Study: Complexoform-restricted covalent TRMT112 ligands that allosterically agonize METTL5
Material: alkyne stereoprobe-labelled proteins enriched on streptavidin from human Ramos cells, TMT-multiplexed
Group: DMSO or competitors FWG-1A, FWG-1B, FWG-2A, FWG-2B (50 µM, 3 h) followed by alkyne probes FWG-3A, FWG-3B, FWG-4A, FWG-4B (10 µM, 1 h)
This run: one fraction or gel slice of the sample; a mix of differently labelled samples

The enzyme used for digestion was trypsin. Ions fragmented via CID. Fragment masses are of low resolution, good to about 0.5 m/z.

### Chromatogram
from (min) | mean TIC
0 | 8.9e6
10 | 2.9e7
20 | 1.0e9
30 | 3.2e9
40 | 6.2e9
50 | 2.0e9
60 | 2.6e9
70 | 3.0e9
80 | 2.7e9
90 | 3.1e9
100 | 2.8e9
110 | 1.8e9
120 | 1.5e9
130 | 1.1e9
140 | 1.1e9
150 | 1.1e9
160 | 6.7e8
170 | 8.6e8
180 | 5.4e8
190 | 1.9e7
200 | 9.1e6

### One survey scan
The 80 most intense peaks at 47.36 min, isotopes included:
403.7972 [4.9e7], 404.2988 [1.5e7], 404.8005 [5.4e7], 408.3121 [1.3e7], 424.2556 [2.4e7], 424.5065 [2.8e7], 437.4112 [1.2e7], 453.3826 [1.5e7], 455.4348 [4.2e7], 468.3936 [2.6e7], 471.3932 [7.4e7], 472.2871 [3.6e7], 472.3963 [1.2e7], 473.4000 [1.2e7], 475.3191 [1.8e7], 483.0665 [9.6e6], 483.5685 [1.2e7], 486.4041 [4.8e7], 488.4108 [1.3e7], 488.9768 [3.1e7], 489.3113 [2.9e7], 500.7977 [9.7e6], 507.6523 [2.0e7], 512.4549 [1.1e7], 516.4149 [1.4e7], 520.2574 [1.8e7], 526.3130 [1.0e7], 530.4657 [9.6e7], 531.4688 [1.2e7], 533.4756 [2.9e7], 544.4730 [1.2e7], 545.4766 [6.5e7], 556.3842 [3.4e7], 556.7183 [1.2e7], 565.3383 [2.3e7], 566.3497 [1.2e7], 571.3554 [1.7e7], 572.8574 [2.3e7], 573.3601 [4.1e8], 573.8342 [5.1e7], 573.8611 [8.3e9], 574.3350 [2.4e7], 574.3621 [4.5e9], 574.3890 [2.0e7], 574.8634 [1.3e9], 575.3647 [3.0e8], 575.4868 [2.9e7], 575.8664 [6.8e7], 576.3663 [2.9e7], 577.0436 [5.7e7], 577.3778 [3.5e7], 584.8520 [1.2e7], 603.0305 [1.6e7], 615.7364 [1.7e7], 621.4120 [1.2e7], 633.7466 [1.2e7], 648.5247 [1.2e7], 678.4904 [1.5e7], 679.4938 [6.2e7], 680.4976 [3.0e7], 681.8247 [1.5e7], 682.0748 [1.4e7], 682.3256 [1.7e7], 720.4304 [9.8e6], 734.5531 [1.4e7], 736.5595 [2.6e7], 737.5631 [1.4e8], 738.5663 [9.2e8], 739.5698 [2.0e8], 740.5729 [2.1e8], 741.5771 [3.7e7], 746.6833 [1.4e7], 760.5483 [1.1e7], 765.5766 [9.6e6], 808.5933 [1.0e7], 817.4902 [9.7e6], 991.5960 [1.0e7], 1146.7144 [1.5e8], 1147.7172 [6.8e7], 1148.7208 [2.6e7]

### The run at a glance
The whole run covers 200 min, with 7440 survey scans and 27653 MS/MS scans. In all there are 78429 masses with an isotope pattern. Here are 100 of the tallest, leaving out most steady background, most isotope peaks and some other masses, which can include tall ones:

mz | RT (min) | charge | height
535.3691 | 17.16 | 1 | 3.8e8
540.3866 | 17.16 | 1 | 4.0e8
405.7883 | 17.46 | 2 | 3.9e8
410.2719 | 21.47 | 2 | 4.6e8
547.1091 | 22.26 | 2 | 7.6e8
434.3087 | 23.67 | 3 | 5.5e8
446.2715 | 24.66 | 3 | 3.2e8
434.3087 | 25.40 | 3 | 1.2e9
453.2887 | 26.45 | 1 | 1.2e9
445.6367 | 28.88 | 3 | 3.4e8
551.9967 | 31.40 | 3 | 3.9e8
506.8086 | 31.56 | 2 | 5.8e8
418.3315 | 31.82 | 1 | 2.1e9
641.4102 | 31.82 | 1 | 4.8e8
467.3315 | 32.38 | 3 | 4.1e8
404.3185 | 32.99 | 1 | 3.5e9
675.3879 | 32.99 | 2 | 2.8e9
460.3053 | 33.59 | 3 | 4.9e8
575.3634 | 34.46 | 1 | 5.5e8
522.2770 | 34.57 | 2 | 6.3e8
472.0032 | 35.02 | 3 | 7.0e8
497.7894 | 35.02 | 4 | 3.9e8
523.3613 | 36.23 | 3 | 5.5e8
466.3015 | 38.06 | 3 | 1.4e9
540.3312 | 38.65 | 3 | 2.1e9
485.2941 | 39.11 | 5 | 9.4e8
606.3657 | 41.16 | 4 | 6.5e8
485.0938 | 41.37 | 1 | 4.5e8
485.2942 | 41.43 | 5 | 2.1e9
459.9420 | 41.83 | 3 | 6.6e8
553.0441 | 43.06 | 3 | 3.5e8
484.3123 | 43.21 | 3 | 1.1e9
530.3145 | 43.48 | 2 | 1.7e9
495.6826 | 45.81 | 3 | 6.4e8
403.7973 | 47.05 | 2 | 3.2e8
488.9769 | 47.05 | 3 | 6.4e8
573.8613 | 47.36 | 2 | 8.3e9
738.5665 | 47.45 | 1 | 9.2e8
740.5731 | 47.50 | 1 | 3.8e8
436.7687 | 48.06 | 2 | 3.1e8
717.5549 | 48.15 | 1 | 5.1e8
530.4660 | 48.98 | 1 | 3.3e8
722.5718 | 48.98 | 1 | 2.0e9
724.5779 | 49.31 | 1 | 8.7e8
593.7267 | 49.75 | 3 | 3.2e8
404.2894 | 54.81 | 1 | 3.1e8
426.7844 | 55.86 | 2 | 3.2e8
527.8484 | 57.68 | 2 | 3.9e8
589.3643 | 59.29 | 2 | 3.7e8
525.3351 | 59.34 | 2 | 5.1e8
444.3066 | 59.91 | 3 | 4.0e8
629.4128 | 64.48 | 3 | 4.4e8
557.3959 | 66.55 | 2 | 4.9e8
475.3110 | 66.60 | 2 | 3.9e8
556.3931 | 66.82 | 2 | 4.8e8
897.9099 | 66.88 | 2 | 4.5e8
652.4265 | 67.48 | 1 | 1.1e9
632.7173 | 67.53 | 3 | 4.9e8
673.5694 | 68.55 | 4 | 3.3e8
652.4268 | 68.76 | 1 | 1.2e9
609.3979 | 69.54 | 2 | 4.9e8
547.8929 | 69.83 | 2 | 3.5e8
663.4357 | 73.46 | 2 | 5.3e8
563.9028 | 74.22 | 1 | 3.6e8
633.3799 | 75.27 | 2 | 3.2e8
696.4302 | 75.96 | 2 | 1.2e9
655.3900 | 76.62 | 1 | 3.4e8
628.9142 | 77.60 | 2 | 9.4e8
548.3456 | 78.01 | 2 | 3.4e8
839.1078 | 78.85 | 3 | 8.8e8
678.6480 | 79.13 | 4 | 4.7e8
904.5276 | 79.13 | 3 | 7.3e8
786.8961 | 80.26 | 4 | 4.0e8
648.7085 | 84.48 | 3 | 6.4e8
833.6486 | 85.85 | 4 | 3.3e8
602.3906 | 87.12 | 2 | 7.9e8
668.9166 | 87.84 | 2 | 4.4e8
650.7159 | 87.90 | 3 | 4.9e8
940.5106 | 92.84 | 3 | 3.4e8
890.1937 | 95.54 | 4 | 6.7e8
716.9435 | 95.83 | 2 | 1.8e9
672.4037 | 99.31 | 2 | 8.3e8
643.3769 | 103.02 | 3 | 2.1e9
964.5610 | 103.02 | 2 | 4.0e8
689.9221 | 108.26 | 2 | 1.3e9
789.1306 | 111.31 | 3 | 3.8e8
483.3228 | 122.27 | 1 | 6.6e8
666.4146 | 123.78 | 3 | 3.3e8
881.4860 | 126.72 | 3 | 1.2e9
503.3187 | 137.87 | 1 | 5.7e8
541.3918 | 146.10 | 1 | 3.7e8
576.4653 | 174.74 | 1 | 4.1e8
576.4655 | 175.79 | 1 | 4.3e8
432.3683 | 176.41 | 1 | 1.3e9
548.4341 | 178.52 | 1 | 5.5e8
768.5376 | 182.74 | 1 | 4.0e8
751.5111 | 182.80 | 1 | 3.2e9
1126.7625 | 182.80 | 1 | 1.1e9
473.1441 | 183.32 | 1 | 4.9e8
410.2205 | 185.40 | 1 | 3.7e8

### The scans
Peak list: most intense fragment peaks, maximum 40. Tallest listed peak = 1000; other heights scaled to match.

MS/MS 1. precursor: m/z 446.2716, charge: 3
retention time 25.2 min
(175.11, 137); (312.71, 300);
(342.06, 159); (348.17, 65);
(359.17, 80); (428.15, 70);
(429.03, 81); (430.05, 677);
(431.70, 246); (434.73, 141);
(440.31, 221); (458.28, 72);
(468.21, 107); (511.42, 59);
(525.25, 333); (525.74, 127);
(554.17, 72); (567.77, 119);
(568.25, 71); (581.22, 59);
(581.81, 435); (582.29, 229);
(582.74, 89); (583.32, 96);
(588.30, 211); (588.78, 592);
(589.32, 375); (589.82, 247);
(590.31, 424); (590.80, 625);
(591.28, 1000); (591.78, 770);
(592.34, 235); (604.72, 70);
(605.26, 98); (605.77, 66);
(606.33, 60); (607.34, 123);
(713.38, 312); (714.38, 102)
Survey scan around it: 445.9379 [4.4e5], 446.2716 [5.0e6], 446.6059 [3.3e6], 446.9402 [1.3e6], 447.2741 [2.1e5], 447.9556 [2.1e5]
Matched peaks: 175.11 y1, 312.71 b2^2, 348.17 y7-18^2, 359.17 y3, 458.28 y4, 468.21 b1, 525.25 b7^2, 581.81 b8^2, 607.34 b2-17, 713.38 y7, 714.38 y7+i
Proposed sequence: (+304.21)-YRPGTVALR
Probability: 0.99

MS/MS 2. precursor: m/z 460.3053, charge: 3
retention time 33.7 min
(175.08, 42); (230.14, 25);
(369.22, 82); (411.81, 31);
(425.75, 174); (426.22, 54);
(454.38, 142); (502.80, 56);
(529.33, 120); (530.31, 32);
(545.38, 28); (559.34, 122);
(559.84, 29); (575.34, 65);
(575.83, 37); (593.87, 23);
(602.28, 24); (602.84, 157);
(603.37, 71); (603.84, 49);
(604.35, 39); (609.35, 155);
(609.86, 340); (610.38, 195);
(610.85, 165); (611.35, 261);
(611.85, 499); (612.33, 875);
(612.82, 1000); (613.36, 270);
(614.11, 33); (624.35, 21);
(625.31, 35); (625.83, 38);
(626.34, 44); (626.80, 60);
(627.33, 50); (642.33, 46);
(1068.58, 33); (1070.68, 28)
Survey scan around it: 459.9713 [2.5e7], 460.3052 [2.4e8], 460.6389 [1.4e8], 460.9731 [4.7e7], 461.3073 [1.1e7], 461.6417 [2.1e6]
Matched peaks: 175.08 y1, 369.22 b1^2, 425.75 b2^2, 454.38 precursor-18^3, 502.80 b4^2, 529.33 y5, 530.31 y5+i, 559.34 b5^2, 593.87 b6-18^2, 602.84 b6^2, 624.35 y6-18, 625.31 y6-17, 642.33 y6
Proposed sequence: (+304.21)-K(+304.21)IPGISR
Probability: 0.90

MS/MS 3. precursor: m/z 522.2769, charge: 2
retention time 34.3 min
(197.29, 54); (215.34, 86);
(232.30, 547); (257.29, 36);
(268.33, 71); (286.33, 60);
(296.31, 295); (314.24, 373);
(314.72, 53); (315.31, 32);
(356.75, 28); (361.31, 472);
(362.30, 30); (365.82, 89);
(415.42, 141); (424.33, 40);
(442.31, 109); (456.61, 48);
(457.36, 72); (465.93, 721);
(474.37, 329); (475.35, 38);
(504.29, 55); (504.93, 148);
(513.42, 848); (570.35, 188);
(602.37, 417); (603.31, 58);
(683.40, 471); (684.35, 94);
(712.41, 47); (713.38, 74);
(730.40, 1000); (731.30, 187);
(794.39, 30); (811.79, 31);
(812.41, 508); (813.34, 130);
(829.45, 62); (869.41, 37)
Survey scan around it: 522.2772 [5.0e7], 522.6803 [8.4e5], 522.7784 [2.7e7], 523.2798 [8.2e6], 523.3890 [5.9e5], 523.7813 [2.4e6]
Matched peaks: 197.29 b2-18, 215.34 b2, 232.30 y2, 286.33 a3, 296.31 b3-18, 314.24 b3, 356.75 y6-18^2, 361.31 y3, 362.30 y3+i, 365.82 y6^2, 415.42 y7^2, 424.33 b4-18, 442.31 b4, 465.93 y8^2, 474.37 y4, 475.35 y4+i, 513.42 precursor-18^2, 570.35 b5, 602.37 y5, 603.31 y5+i, 683.40 b6, 684.35 b6+i, 712.41 y6-18, 713.38 y6-17, 730.40 y6, 731.30 y6+i, 794.39 b7-18, 812.41 b7, 813.34 b7+i, 829.45 y7, 869.41 b8
Proposed sequence: (+42.01)-ATVQQLEGR
Probability: 0.99

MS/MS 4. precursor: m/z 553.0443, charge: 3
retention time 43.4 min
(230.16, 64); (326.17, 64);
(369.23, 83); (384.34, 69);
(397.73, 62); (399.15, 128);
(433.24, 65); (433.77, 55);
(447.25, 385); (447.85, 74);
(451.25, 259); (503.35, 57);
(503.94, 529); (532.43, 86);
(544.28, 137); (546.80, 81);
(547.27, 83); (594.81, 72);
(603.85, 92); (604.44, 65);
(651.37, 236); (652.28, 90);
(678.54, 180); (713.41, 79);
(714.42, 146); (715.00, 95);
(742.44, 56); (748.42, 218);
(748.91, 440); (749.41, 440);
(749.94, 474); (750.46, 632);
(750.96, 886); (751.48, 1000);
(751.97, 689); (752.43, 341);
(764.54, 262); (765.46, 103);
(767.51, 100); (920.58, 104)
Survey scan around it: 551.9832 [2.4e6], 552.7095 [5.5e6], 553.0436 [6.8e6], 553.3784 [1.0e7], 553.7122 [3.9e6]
Matched peaks: 326.17 y3^2, 369.23 b1^2, 397.73 b2^2, 433.24 y1-18, 447.25 b3^2, 451.25 y1, 503.94 b4^2, 532.43 y2-18, 547.27 precursor-18^3, 594.81 b6-18^2, 603.85 b6^2, 651.37 y3, 652.28 y3+i, 764.54 y4, 765.46 y4+i, 920.58 y6
Proposed sequence: (+304.21)-K(+304.21)GVITVK(+304.21)
Probability: 0.98

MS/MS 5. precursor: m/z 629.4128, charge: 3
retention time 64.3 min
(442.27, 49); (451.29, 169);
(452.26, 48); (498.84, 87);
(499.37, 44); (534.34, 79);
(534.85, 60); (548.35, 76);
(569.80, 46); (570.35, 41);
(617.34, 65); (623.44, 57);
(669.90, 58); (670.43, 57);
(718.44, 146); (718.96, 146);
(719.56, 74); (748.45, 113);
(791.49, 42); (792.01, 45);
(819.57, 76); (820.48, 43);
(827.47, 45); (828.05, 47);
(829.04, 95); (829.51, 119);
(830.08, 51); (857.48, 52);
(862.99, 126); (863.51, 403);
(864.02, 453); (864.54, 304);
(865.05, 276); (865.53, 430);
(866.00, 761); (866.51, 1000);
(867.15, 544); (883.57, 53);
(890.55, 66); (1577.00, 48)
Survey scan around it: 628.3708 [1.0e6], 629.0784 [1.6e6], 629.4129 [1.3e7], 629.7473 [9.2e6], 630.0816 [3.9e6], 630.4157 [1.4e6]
Matched peaks: 442.27 y2^2, 451.29 y1, 452.26 y1+i, 498.84 y3^2, 534.34 y4^2, 548.35 b3, 569.80 y5^2, 617.34 b4-18, 623.44 precursor-18^3, 669.90 y7^2, 718.96 b9^2, 748.45 b5, 819.57 b6, 820.48 b6+i, 865.53 y2-18, 866.51 y2-17, 883.57 y2, 890.55 b7
Proposed sequence: (+304.21)-SGVSLAALK(+304.21)K(+304.21)
Probability: 0.99

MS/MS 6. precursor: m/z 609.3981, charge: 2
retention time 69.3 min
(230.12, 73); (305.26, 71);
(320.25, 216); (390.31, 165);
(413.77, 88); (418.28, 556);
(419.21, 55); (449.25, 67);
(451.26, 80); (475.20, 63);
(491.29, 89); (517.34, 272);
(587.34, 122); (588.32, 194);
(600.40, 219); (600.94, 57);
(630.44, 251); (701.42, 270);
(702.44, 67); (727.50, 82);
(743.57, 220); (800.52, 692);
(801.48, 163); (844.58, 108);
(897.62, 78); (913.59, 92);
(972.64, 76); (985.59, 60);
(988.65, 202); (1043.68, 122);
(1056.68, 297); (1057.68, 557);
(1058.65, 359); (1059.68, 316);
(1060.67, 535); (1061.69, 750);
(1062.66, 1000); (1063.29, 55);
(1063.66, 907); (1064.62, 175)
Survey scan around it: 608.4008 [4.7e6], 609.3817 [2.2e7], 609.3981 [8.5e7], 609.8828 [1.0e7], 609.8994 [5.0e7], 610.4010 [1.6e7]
Matched peaks: 390.31 a1, 418.28 b1, 419.21 b1+i, 475.20 y5, 517.34 b2, 588.32 y6, 600.40 precursor-18^2, 630.44 b3, 701.42 y7, 702.44 y7+i, 743.57 b4, 800.52 y8, 801.48 y8+i, 844.58 b5, 897.62 b6-18, 972.64 b7, 1043.68 b8
Proposed sequence: (+304.21)-LVIITAGAR
Probability: 0.99

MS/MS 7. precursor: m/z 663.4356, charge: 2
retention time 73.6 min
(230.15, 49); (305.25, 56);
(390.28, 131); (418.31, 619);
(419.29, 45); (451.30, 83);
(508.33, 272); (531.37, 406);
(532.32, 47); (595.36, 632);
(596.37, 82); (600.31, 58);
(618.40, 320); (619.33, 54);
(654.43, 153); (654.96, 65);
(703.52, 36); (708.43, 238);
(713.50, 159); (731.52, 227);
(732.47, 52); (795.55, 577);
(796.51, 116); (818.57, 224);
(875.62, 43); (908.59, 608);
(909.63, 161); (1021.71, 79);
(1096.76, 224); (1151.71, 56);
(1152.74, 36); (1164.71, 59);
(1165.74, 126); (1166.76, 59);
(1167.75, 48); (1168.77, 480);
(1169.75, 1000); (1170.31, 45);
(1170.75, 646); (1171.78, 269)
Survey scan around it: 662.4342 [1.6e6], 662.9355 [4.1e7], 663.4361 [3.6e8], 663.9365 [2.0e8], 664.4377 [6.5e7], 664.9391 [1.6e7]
Matched peaks: 390.28 a1, 418.31 b1, 419.29 b1+i, 451.30 y1, 508.33 y2, 531.37 b2, 532.32 b2+i, 595.36 y3, 596.37 y3+i, 600.31 b3-18, 618.40 b3, 619.33 b3+i, 654.43 precursor-18^2, 703.52 a4, 708.43 y4, 713.50 b4-18, 731.52 b4, 732.47 b4+i, 795.55 y5, 796.51 y5+i, 818.57 b5, 875.62 b6, 908.59 y6, 909.63 y6+i
Proposed sequence: (+304.21)-LLSISGK(+304.21)
Probability: 0.45
Also possible: (+304.21)-LLSLSGK(+304.21) (0.45)
These differ only by I and L, which have the same mass.

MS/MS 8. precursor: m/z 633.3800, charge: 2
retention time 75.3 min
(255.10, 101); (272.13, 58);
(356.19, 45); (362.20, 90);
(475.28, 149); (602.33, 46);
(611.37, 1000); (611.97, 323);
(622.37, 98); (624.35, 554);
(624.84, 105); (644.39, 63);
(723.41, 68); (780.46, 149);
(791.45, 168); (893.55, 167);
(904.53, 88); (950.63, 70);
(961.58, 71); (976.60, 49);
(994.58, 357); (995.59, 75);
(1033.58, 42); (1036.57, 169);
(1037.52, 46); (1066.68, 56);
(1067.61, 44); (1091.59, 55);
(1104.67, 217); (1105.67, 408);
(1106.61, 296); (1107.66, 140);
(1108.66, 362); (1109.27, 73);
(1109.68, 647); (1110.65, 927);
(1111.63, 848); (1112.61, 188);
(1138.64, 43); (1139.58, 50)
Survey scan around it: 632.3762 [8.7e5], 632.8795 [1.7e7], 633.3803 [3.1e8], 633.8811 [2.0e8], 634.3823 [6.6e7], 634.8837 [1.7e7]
Matched peaks: 255.10 y2-17, 272.13 y2, 356.19 y3-17, 362.20 b1, 475.28 b2, 622.37 b3, 624.35 precursor-18^2, 644.39 y6, 723.41 b4, 780.46 b5, 791.45 y7, 893.55 b6, 904.53 y8, 976.60 b7-18, 994.58 b7, 995.59 b7+i, 1091.59 b8
Proposed sequence: (+304.21)-GLFTGLTPR
Probability: 0.99

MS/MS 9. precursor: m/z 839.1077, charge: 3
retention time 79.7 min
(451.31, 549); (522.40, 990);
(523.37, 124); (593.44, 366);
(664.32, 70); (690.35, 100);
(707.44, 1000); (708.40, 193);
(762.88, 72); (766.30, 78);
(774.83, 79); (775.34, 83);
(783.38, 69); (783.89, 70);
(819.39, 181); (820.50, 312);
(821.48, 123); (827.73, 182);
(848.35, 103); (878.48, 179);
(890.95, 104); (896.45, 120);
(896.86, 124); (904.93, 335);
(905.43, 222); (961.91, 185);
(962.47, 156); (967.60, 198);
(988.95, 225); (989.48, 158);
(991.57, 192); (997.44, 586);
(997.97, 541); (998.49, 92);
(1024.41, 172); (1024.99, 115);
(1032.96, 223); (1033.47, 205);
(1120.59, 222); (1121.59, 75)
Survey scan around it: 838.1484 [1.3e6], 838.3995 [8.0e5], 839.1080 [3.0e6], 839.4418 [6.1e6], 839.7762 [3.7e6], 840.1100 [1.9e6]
Matched peaks: 451.31 y1, 522.40 y2, 523.37 y2+i, 593.44 y3, 664.32 b6, 707.44 y4, 708.40 y4+i, 762.88 y11^2, 775.34 b14^2, 819.39 y12^2, 820.50 y5, 821.48 y5+i, 848.35 b15^2, 878.48 b8, 904.93 b16^2, 961.91 b17^2, 967.60 y6, 991.57 b9, 997.44 b18^2, 1032.96 b19^2, 1120.59 b10, 1121.59 b10+i
Proposed sequence: LGEHNIDVLEGNEQFINAAK(+304.21)
Probability: 0.99

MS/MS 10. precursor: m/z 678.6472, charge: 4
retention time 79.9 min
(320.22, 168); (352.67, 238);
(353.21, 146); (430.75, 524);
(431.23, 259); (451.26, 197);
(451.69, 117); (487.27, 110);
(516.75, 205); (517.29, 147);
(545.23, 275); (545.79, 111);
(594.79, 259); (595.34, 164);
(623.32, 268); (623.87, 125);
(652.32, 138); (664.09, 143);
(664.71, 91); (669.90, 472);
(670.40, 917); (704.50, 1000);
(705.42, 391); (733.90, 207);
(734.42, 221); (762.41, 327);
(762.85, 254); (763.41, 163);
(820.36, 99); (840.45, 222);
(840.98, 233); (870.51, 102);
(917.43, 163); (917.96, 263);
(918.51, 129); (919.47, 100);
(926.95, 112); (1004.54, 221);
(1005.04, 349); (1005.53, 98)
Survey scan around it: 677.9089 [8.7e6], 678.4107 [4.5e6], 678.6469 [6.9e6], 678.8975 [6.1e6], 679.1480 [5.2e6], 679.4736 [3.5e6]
Matched peaks: 430.75 y5^2, 451.26 y1, 623.32 b10^2, 704.50 y4, 705.42 y4+i, 734.42 y10^2, 762.41 y11^2, 840.98 y13^2, 926.95 b15^2, 1005.04 b16^2
Proposed sequence: (+304.21)-VNNSSLIGVGYTQTLRPGVK(+304.21)
Probability: 0.99

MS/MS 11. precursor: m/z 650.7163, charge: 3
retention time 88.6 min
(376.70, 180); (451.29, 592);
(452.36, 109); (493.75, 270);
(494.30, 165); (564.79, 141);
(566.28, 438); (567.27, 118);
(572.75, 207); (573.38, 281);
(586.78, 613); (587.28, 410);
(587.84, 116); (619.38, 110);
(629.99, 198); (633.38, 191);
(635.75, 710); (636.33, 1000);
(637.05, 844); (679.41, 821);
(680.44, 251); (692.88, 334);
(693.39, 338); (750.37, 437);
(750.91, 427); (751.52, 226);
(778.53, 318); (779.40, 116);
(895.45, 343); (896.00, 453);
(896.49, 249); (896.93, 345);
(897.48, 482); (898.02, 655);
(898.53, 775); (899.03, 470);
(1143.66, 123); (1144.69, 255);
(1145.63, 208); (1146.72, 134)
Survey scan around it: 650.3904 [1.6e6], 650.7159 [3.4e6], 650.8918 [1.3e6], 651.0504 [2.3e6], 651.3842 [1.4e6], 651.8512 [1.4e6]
Matched peaks: 451.29 y1, 572.75 b7^2, 636.33 b8^2 or a3, 679.41 y3, 680.44 y3+i, 693.39 y9^2, 750.91 b10^2, 1143.66 b7
Proposed sequence: (+304.21)-M(+15.99)LVQTHLQDLK(+304.21)
Probability: 0.90

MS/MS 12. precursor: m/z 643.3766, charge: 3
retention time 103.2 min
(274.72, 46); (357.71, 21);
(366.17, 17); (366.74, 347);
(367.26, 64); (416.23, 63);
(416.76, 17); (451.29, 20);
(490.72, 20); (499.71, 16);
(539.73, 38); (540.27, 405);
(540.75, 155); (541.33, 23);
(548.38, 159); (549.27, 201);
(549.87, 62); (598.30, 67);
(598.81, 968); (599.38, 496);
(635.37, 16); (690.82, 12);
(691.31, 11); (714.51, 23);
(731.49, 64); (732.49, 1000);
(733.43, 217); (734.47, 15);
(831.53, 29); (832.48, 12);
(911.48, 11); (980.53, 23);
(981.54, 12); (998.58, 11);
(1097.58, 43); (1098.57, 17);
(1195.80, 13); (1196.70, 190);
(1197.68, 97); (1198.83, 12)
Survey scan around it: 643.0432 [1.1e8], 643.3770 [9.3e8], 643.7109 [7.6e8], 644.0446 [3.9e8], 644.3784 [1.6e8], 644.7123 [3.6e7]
Matched peaks: 274.72 y2^2, 366.74 y4^2, 416.23 y5^2, 451.29 y1, 540.27 b7-18^2, 548.38 y2, 549.27 b2 or b7^2, 598.81 b8^2, 714.51 y4-18, 732.49 y4, 733.43 y4+i, 831.53 y5, 832.48 y5+i, 911.48 b5, 980.53 b6-18, 998.58 b6, 1097.58 b7, 1098.57 b7+i, 1196.70 b8, 1197.68 b8+i
Proposed sequence: (+304.21)-IMNTFSVVPSPK(+304.21)
Probability: 0.99

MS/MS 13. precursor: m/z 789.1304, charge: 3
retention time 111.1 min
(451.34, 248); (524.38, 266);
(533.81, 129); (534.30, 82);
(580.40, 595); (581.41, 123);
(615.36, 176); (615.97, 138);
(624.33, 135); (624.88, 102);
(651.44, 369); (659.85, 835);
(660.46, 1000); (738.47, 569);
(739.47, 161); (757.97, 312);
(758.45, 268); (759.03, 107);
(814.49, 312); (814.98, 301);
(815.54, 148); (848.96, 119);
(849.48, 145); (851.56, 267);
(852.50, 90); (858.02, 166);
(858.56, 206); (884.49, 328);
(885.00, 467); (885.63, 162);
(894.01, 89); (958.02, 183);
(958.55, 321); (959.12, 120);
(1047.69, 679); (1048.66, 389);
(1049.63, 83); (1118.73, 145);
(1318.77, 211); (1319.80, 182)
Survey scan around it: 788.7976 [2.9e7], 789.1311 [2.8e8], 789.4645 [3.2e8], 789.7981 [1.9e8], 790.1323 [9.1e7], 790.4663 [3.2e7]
Matched peaks: 451.34 y1, 524.38 y7^2, 580.40 y2, 581.41 y2+i, 615.36 b8-18^2, 624.33 b8^2, 651.44 y3, 659.85 b9^2, 738.47 y4, 739.47 y4+i, 757.97 b11^2, 814.49 b12^2, 848.96 b13-18^2, 851.56 y5, 852.50 y5+i, 858.02 b13^2, 894.01 b14^2, 958.02 b15^2, 1047.69 y7, 1048.66 y7+i, 1118.73 y8, 1318.77 b9, 1319.80 b9+i
Proposed sequence: (+304.21)-IHFPLATYAPVISAEK(+304.21)
Probability: 0.90

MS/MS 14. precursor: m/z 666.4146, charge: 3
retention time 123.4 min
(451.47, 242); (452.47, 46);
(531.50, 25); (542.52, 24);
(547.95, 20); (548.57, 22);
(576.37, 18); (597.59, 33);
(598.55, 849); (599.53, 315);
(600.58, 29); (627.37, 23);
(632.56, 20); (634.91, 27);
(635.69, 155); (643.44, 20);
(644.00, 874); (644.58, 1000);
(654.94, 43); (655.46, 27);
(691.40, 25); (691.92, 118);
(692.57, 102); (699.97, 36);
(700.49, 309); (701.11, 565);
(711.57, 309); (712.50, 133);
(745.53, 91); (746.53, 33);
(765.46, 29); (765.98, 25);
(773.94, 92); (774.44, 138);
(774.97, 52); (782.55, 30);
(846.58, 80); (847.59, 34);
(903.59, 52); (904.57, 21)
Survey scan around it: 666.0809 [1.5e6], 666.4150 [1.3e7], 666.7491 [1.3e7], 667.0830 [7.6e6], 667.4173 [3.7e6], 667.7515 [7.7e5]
Matched peaks: 451.47 y1, 531.50 b2, 547.95 y7^2, 598.55 y2, 599.53 y2+i, 632.56 b3, 644.00 b10^2, 691.92 b11-18^2 or b11-17^2, 700.49 b11^2, 711.57 y3, 712.50 y3+i, 745.53 b4, 746.53 b4+i, 774.44 b12^2, 782.55 y4, 846.58 b5, 847.59 b5+i, 903.59 b6, 904.57 b6+i
Proposed sequence: (+304.21)-IITLTGPTNAIFK(+304.21)
Probability: 0.99

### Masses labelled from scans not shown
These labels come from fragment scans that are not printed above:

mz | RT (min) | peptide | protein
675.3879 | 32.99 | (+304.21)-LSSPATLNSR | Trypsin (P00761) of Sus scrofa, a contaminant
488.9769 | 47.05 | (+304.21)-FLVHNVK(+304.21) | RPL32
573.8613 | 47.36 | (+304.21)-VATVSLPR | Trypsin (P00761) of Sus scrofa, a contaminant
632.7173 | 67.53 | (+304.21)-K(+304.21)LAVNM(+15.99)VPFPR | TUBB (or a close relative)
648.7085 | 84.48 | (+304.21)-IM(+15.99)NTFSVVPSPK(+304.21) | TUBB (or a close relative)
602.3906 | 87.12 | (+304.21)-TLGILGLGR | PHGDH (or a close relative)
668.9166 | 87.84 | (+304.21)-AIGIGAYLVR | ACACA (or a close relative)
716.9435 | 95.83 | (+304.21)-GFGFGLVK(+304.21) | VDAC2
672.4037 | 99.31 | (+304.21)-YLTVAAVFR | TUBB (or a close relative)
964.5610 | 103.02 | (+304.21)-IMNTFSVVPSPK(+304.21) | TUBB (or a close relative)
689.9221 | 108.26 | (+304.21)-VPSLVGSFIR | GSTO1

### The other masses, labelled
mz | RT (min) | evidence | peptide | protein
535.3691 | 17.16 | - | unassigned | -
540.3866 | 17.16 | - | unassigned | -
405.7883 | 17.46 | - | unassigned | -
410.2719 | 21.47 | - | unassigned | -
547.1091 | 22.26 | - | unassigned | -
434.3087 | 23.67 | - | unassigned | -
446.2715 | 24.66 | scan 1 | (+304.21)-YRPGTVALR | H3-3A (or a close relative)
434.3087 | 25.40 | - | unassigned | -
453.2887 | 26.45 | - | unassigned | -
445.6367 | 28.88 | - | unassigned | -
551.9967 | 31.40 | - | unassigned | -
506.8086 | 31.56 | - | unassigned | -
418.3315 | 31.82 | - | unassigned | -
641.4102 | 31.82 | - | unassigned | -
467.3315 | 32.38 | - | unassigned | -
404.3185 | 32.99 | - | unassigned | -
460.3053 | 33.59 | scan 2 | (+304.21)-K(+304.21)IPGISR | GMPS
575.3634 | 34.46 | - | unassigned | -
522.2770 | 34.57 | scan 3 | (+42.01)-ATVQQLEGR | FABP5
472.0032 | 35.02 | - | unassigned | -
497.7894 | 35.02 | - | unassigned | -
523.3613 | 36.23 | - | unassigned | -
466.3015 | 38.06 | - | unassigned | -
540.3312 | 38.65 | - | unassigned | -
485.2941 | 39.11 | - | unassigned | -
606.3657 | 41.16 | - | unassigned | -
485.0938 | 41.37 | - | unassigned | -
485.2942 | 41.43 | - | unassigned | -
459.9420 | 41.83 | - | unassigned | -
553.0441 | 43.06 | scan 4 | (+304.21)-K(+304.21)GVITVK(+304.21) | HSPD1
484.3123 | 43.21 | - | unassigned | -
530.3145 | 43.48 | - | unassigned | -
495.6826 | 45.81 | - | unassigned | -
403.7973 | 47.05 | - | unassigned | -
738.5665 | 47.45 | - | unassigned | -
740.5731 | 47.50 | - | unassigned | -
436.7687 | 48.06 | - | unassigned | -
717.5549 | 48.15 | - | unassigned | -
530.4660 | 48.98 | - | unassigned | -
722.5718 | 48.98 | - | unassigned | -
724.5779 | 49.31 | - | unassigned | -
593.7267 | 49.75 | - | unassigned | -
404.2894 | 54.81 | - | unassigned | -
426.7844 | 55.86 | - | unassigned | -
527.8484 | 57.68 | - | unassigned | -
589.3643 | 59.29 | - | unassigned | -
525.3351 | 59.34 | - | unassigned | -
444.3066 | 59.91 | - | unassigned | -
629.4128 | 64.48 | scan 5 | (+304.21)-SGVSLAALK(+304.21)K(+304.21) | H1-4 (or a close relative)
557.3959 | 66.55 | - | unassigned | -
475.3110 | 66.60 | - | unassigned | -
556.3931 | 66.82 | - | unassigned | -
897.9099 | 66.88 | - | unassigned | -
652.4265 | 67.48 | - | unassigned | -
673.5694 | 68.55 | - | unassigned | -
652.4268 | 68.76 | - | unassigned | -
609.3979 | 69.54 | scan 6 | (+304.21)-LVIITAGAR | LDHA (or a close relative)
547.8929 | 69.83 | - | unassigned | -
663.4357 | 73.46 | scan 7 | (+304.21)-LLSISGK(+304.21) (I or L uncertain) | NPM1 (or a close relative)
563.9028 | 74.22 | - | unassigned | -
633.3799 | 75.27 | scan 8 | (+304.21)-GLFTGLTPR | MTCH2
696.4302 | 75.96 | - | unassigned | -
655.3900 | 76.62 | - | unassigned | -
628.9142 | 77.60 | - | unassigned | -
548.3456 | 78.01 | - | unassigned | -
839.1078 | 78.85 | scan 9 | LGEHNIDVLEGNEQFINAAK(+304.21) | Trypsin (P00761) of Sus scrofa, a contaminant
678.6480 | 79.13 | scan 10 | (+304.21)-VNNSSLIGVGYTQTLRPGVK(+304.21) | VDAC2
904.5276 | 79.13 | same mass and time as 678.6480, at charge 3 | (+304.21)-VNNSSLIGVGYTQTLRPGVK(+304.21) | VDAC2
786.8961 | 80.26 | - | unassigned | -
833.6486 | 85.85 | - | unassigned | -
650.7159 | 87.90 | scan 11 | (+304.21)-M(+15.99)LVQTHLQDLK(+304.21) | SEPTIN1
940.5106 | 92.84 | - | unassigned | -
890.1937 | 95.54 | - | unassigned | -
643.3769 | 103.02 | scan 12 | (+304.21)-IMNTFSVVPSPK(+304.21) | TUBB (or a close relative)
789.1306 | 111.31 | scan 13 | (+304.21)-IHFPLATYAPVISAEK(+304.21) | TUBA1B (or a close relative)
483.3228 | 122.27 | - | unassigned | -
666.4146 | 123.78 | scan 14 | (+304.21)-IITLTGPTNAIFK(+304.21) | PCBP1
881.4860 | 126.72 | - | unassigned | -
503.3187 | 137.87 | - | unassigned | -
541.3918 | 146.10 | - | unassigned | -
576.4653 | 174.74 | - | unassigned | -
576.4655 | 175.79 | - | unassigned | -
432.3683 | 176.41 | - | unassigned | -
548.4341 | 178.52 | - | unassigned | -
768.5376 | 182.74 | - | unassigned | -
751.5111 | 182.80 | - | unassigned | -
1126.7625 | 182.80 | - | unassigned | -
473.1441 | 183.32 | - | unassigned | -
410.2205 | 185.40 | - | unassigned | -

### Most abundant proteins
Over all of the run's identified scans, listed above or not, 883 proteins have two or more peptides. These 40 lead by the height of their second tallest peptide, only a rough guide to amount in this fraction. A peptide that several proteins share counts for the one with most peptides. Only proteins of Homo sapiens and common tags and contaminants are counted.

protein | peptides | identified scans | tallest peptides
Trypsin (P00761, Sus scrofa), a common contaminant | 17 | 111 | 8.3e9 2.8e9 8.8e8
Tubulin beta chain (TUBB, P07437) | 33 | 264 | 2.6e9 2.1e9 8.3e8
Non-selective voltage-gated ion channel VDAC2 (VDAC2, P45880) | 15 | 40 | 1.8e9 4.7e8 5.5e7
Histone H3.3 (H3-3A, P84243) | 3 | 15 | 3.2e8 2.9e8 4.9e5
Methylcrotonoyl-CoA carboxylase subunit alpha, mitochondrial (MCCC1, Q96RQ3) | 21 | 46 | 2.7e8 2.1e8 6.1e7
Streptavidin (P22629, Streptomyces avidinii), a common contaminant | 13 | 66 | 2.7e8 2.0e8 5.0e7
60 kDa heat shock protein, mitochondrial (HSPD1, P10809) | 10 | 18 | 3.5e8 1.9e8 9.2e6
L-lactate dehydrogenase A chain (LDHA, P00338) | 7 | 13 | 4.9e8 1.9e8 8.7e6
Heat shock protein HSP 90-beta (HSP90AB1, P08238) | 14 | 21 | 1.9e8 1.4e8 2.1e7
Glutathione S-transferase omega-1 (GSTO1, P78417) | 9 | 55 | 1.3e9 1.3e8 4.4e7
Aldehyde dehydrogenase, mitochondrial (ALDH2, P05091) | 10 | 17 | 2.0e8 1.3e8 9.9e7
Asparagine synthetase [glutamine-hydrolyzing] (ASNS, P08243) | 11 | 21 | 1.8e8 1.2e8 4.6e7
Acetyl-CoA carboxylase 1 (ACACA, Q13085) | 51 | 96 | 4.4e8 1.1e8 5.8e7
GMP synthase [glutamine-hydrolyzing] (GMPS, P49915) | 12 | 21 | 4.9e8 1.1e8 2.0e7
Poly(rC)-binding protein 1 (PCBP1, Q15365) | 9 | 21 | 3.3e8 1.1e8 2.9e7
Importin-5 (IPO5, O00410) | 26 | 82 | 1.8e8 1.0e8 6.6e7
Tubulin alpha-1B chain (TUBA1B, P68363) (or a close relative) | 21 | 40 | 3.8e8 8.8e7 1.5e7
6-phosphogluconolactonase (PGLS, O95336) | 5 | 8 | 1.1e8 8.5e7 2.5e6
Clathrin heavy chain 1 (CLTC, Q00610) | 7 | 15 | 9.8e7 6.6e7 4.0e7
D-3-phosphoglycerate dehydrogenase (PHGDH, O43175) | 16 | 33 | 7.9e8 5.7e7 3.2e7
ATPase family AAA domain-containing protein 3B (ATAD3B, Q5T9A4) | 6 | 11 | 2.1e8 5.3e7 1.4e7
Kelch-like ECH-associated protein 1 (KEAP1, Q14145) | 4 | 6 | 5.3e7 4.8e7 2.7e7
Histone H4 (H4C1, P62805) | 7 | 21 | 1.1e8 4.6e7 3.1e7
Poly(rC)-binding protein 2 (PCBP2, Q15366) | 5 | 8 | 7.1e7 4.4e7 7.7e6
Serine hydroxymethyltransferase, mitochondrial (SHMT2, P34897) | 5 | 9 | 8.5e7 4.3e7 1.4e7
Interleukin enhancer-binding factor 3 (ILF3, Q12906) | 2 | 3 | 6.1e7 4.1e7
DNA-dependent protein kinase catalytic subunit (PRKDC, P78527) | 40 | 63 | 6.6e7 3.9e7 3.9e7
Exportin-1 (XPO1, O14980) | 7 | 13 | 4.9e7 3.7e7 3.5e6
Spermatid perinuclear RNA-binding protein (STRBP, Q96SI9) | 9 | 15 | 7.3e7 3.5e7 3.2e7
Large ribosomal subunit protein eL32 (RPL32, P62910) | 3 | 8 | 6.4e8 3.4e7 4.7e5
Elongation factor 2 (EEF2, P13639) | 14 | 36 | 6.0e7 3.3e7 2.0e7
C-1-tetrahydrofolate synthase, cytoplasmic (MTHFD1, P11586) | 6 | 9 | 4.0e7 3.2e7 1.7e7
Heterogeneous nuclear ribonucleoprotein Q (SYNCRIP, O60506) | 2 | 4 | 1.1e8 3.2e7
Keratin, type II cytoskeletal 1 (KRT1, P04264), a common contaminant | 31 | 59 | 3.1e7 3.1e7 2.3e7
Plastin-2 (LCP1, P13796) | 10 | 16 | 5.5e7 3.1e7 7.9e6
Fatty acid-binding protein 5 (FABP5, Q01469) | 9 | 15 | 6.3e8 3.1e7 6.0e6
Interferon regulatory factor 4 (IRF4, Q15306) | 6 | 10 | 4.3e7 3.1e7 1.0e7
Deoxycytidine kinase (DCK, P27707) | 8 | 14 | 2.5e8 3.0e7 1.3e7
Nucleophosmin (NPM1, P06748) | 7 | 11 | 5.3e8 3.0e7 2.3e6
Delta-1-pyrroline-5-carboxylate synthase (ALDH18A1, P54886) | 8 | 9 | 3.4e7 3.0e7 2.7e7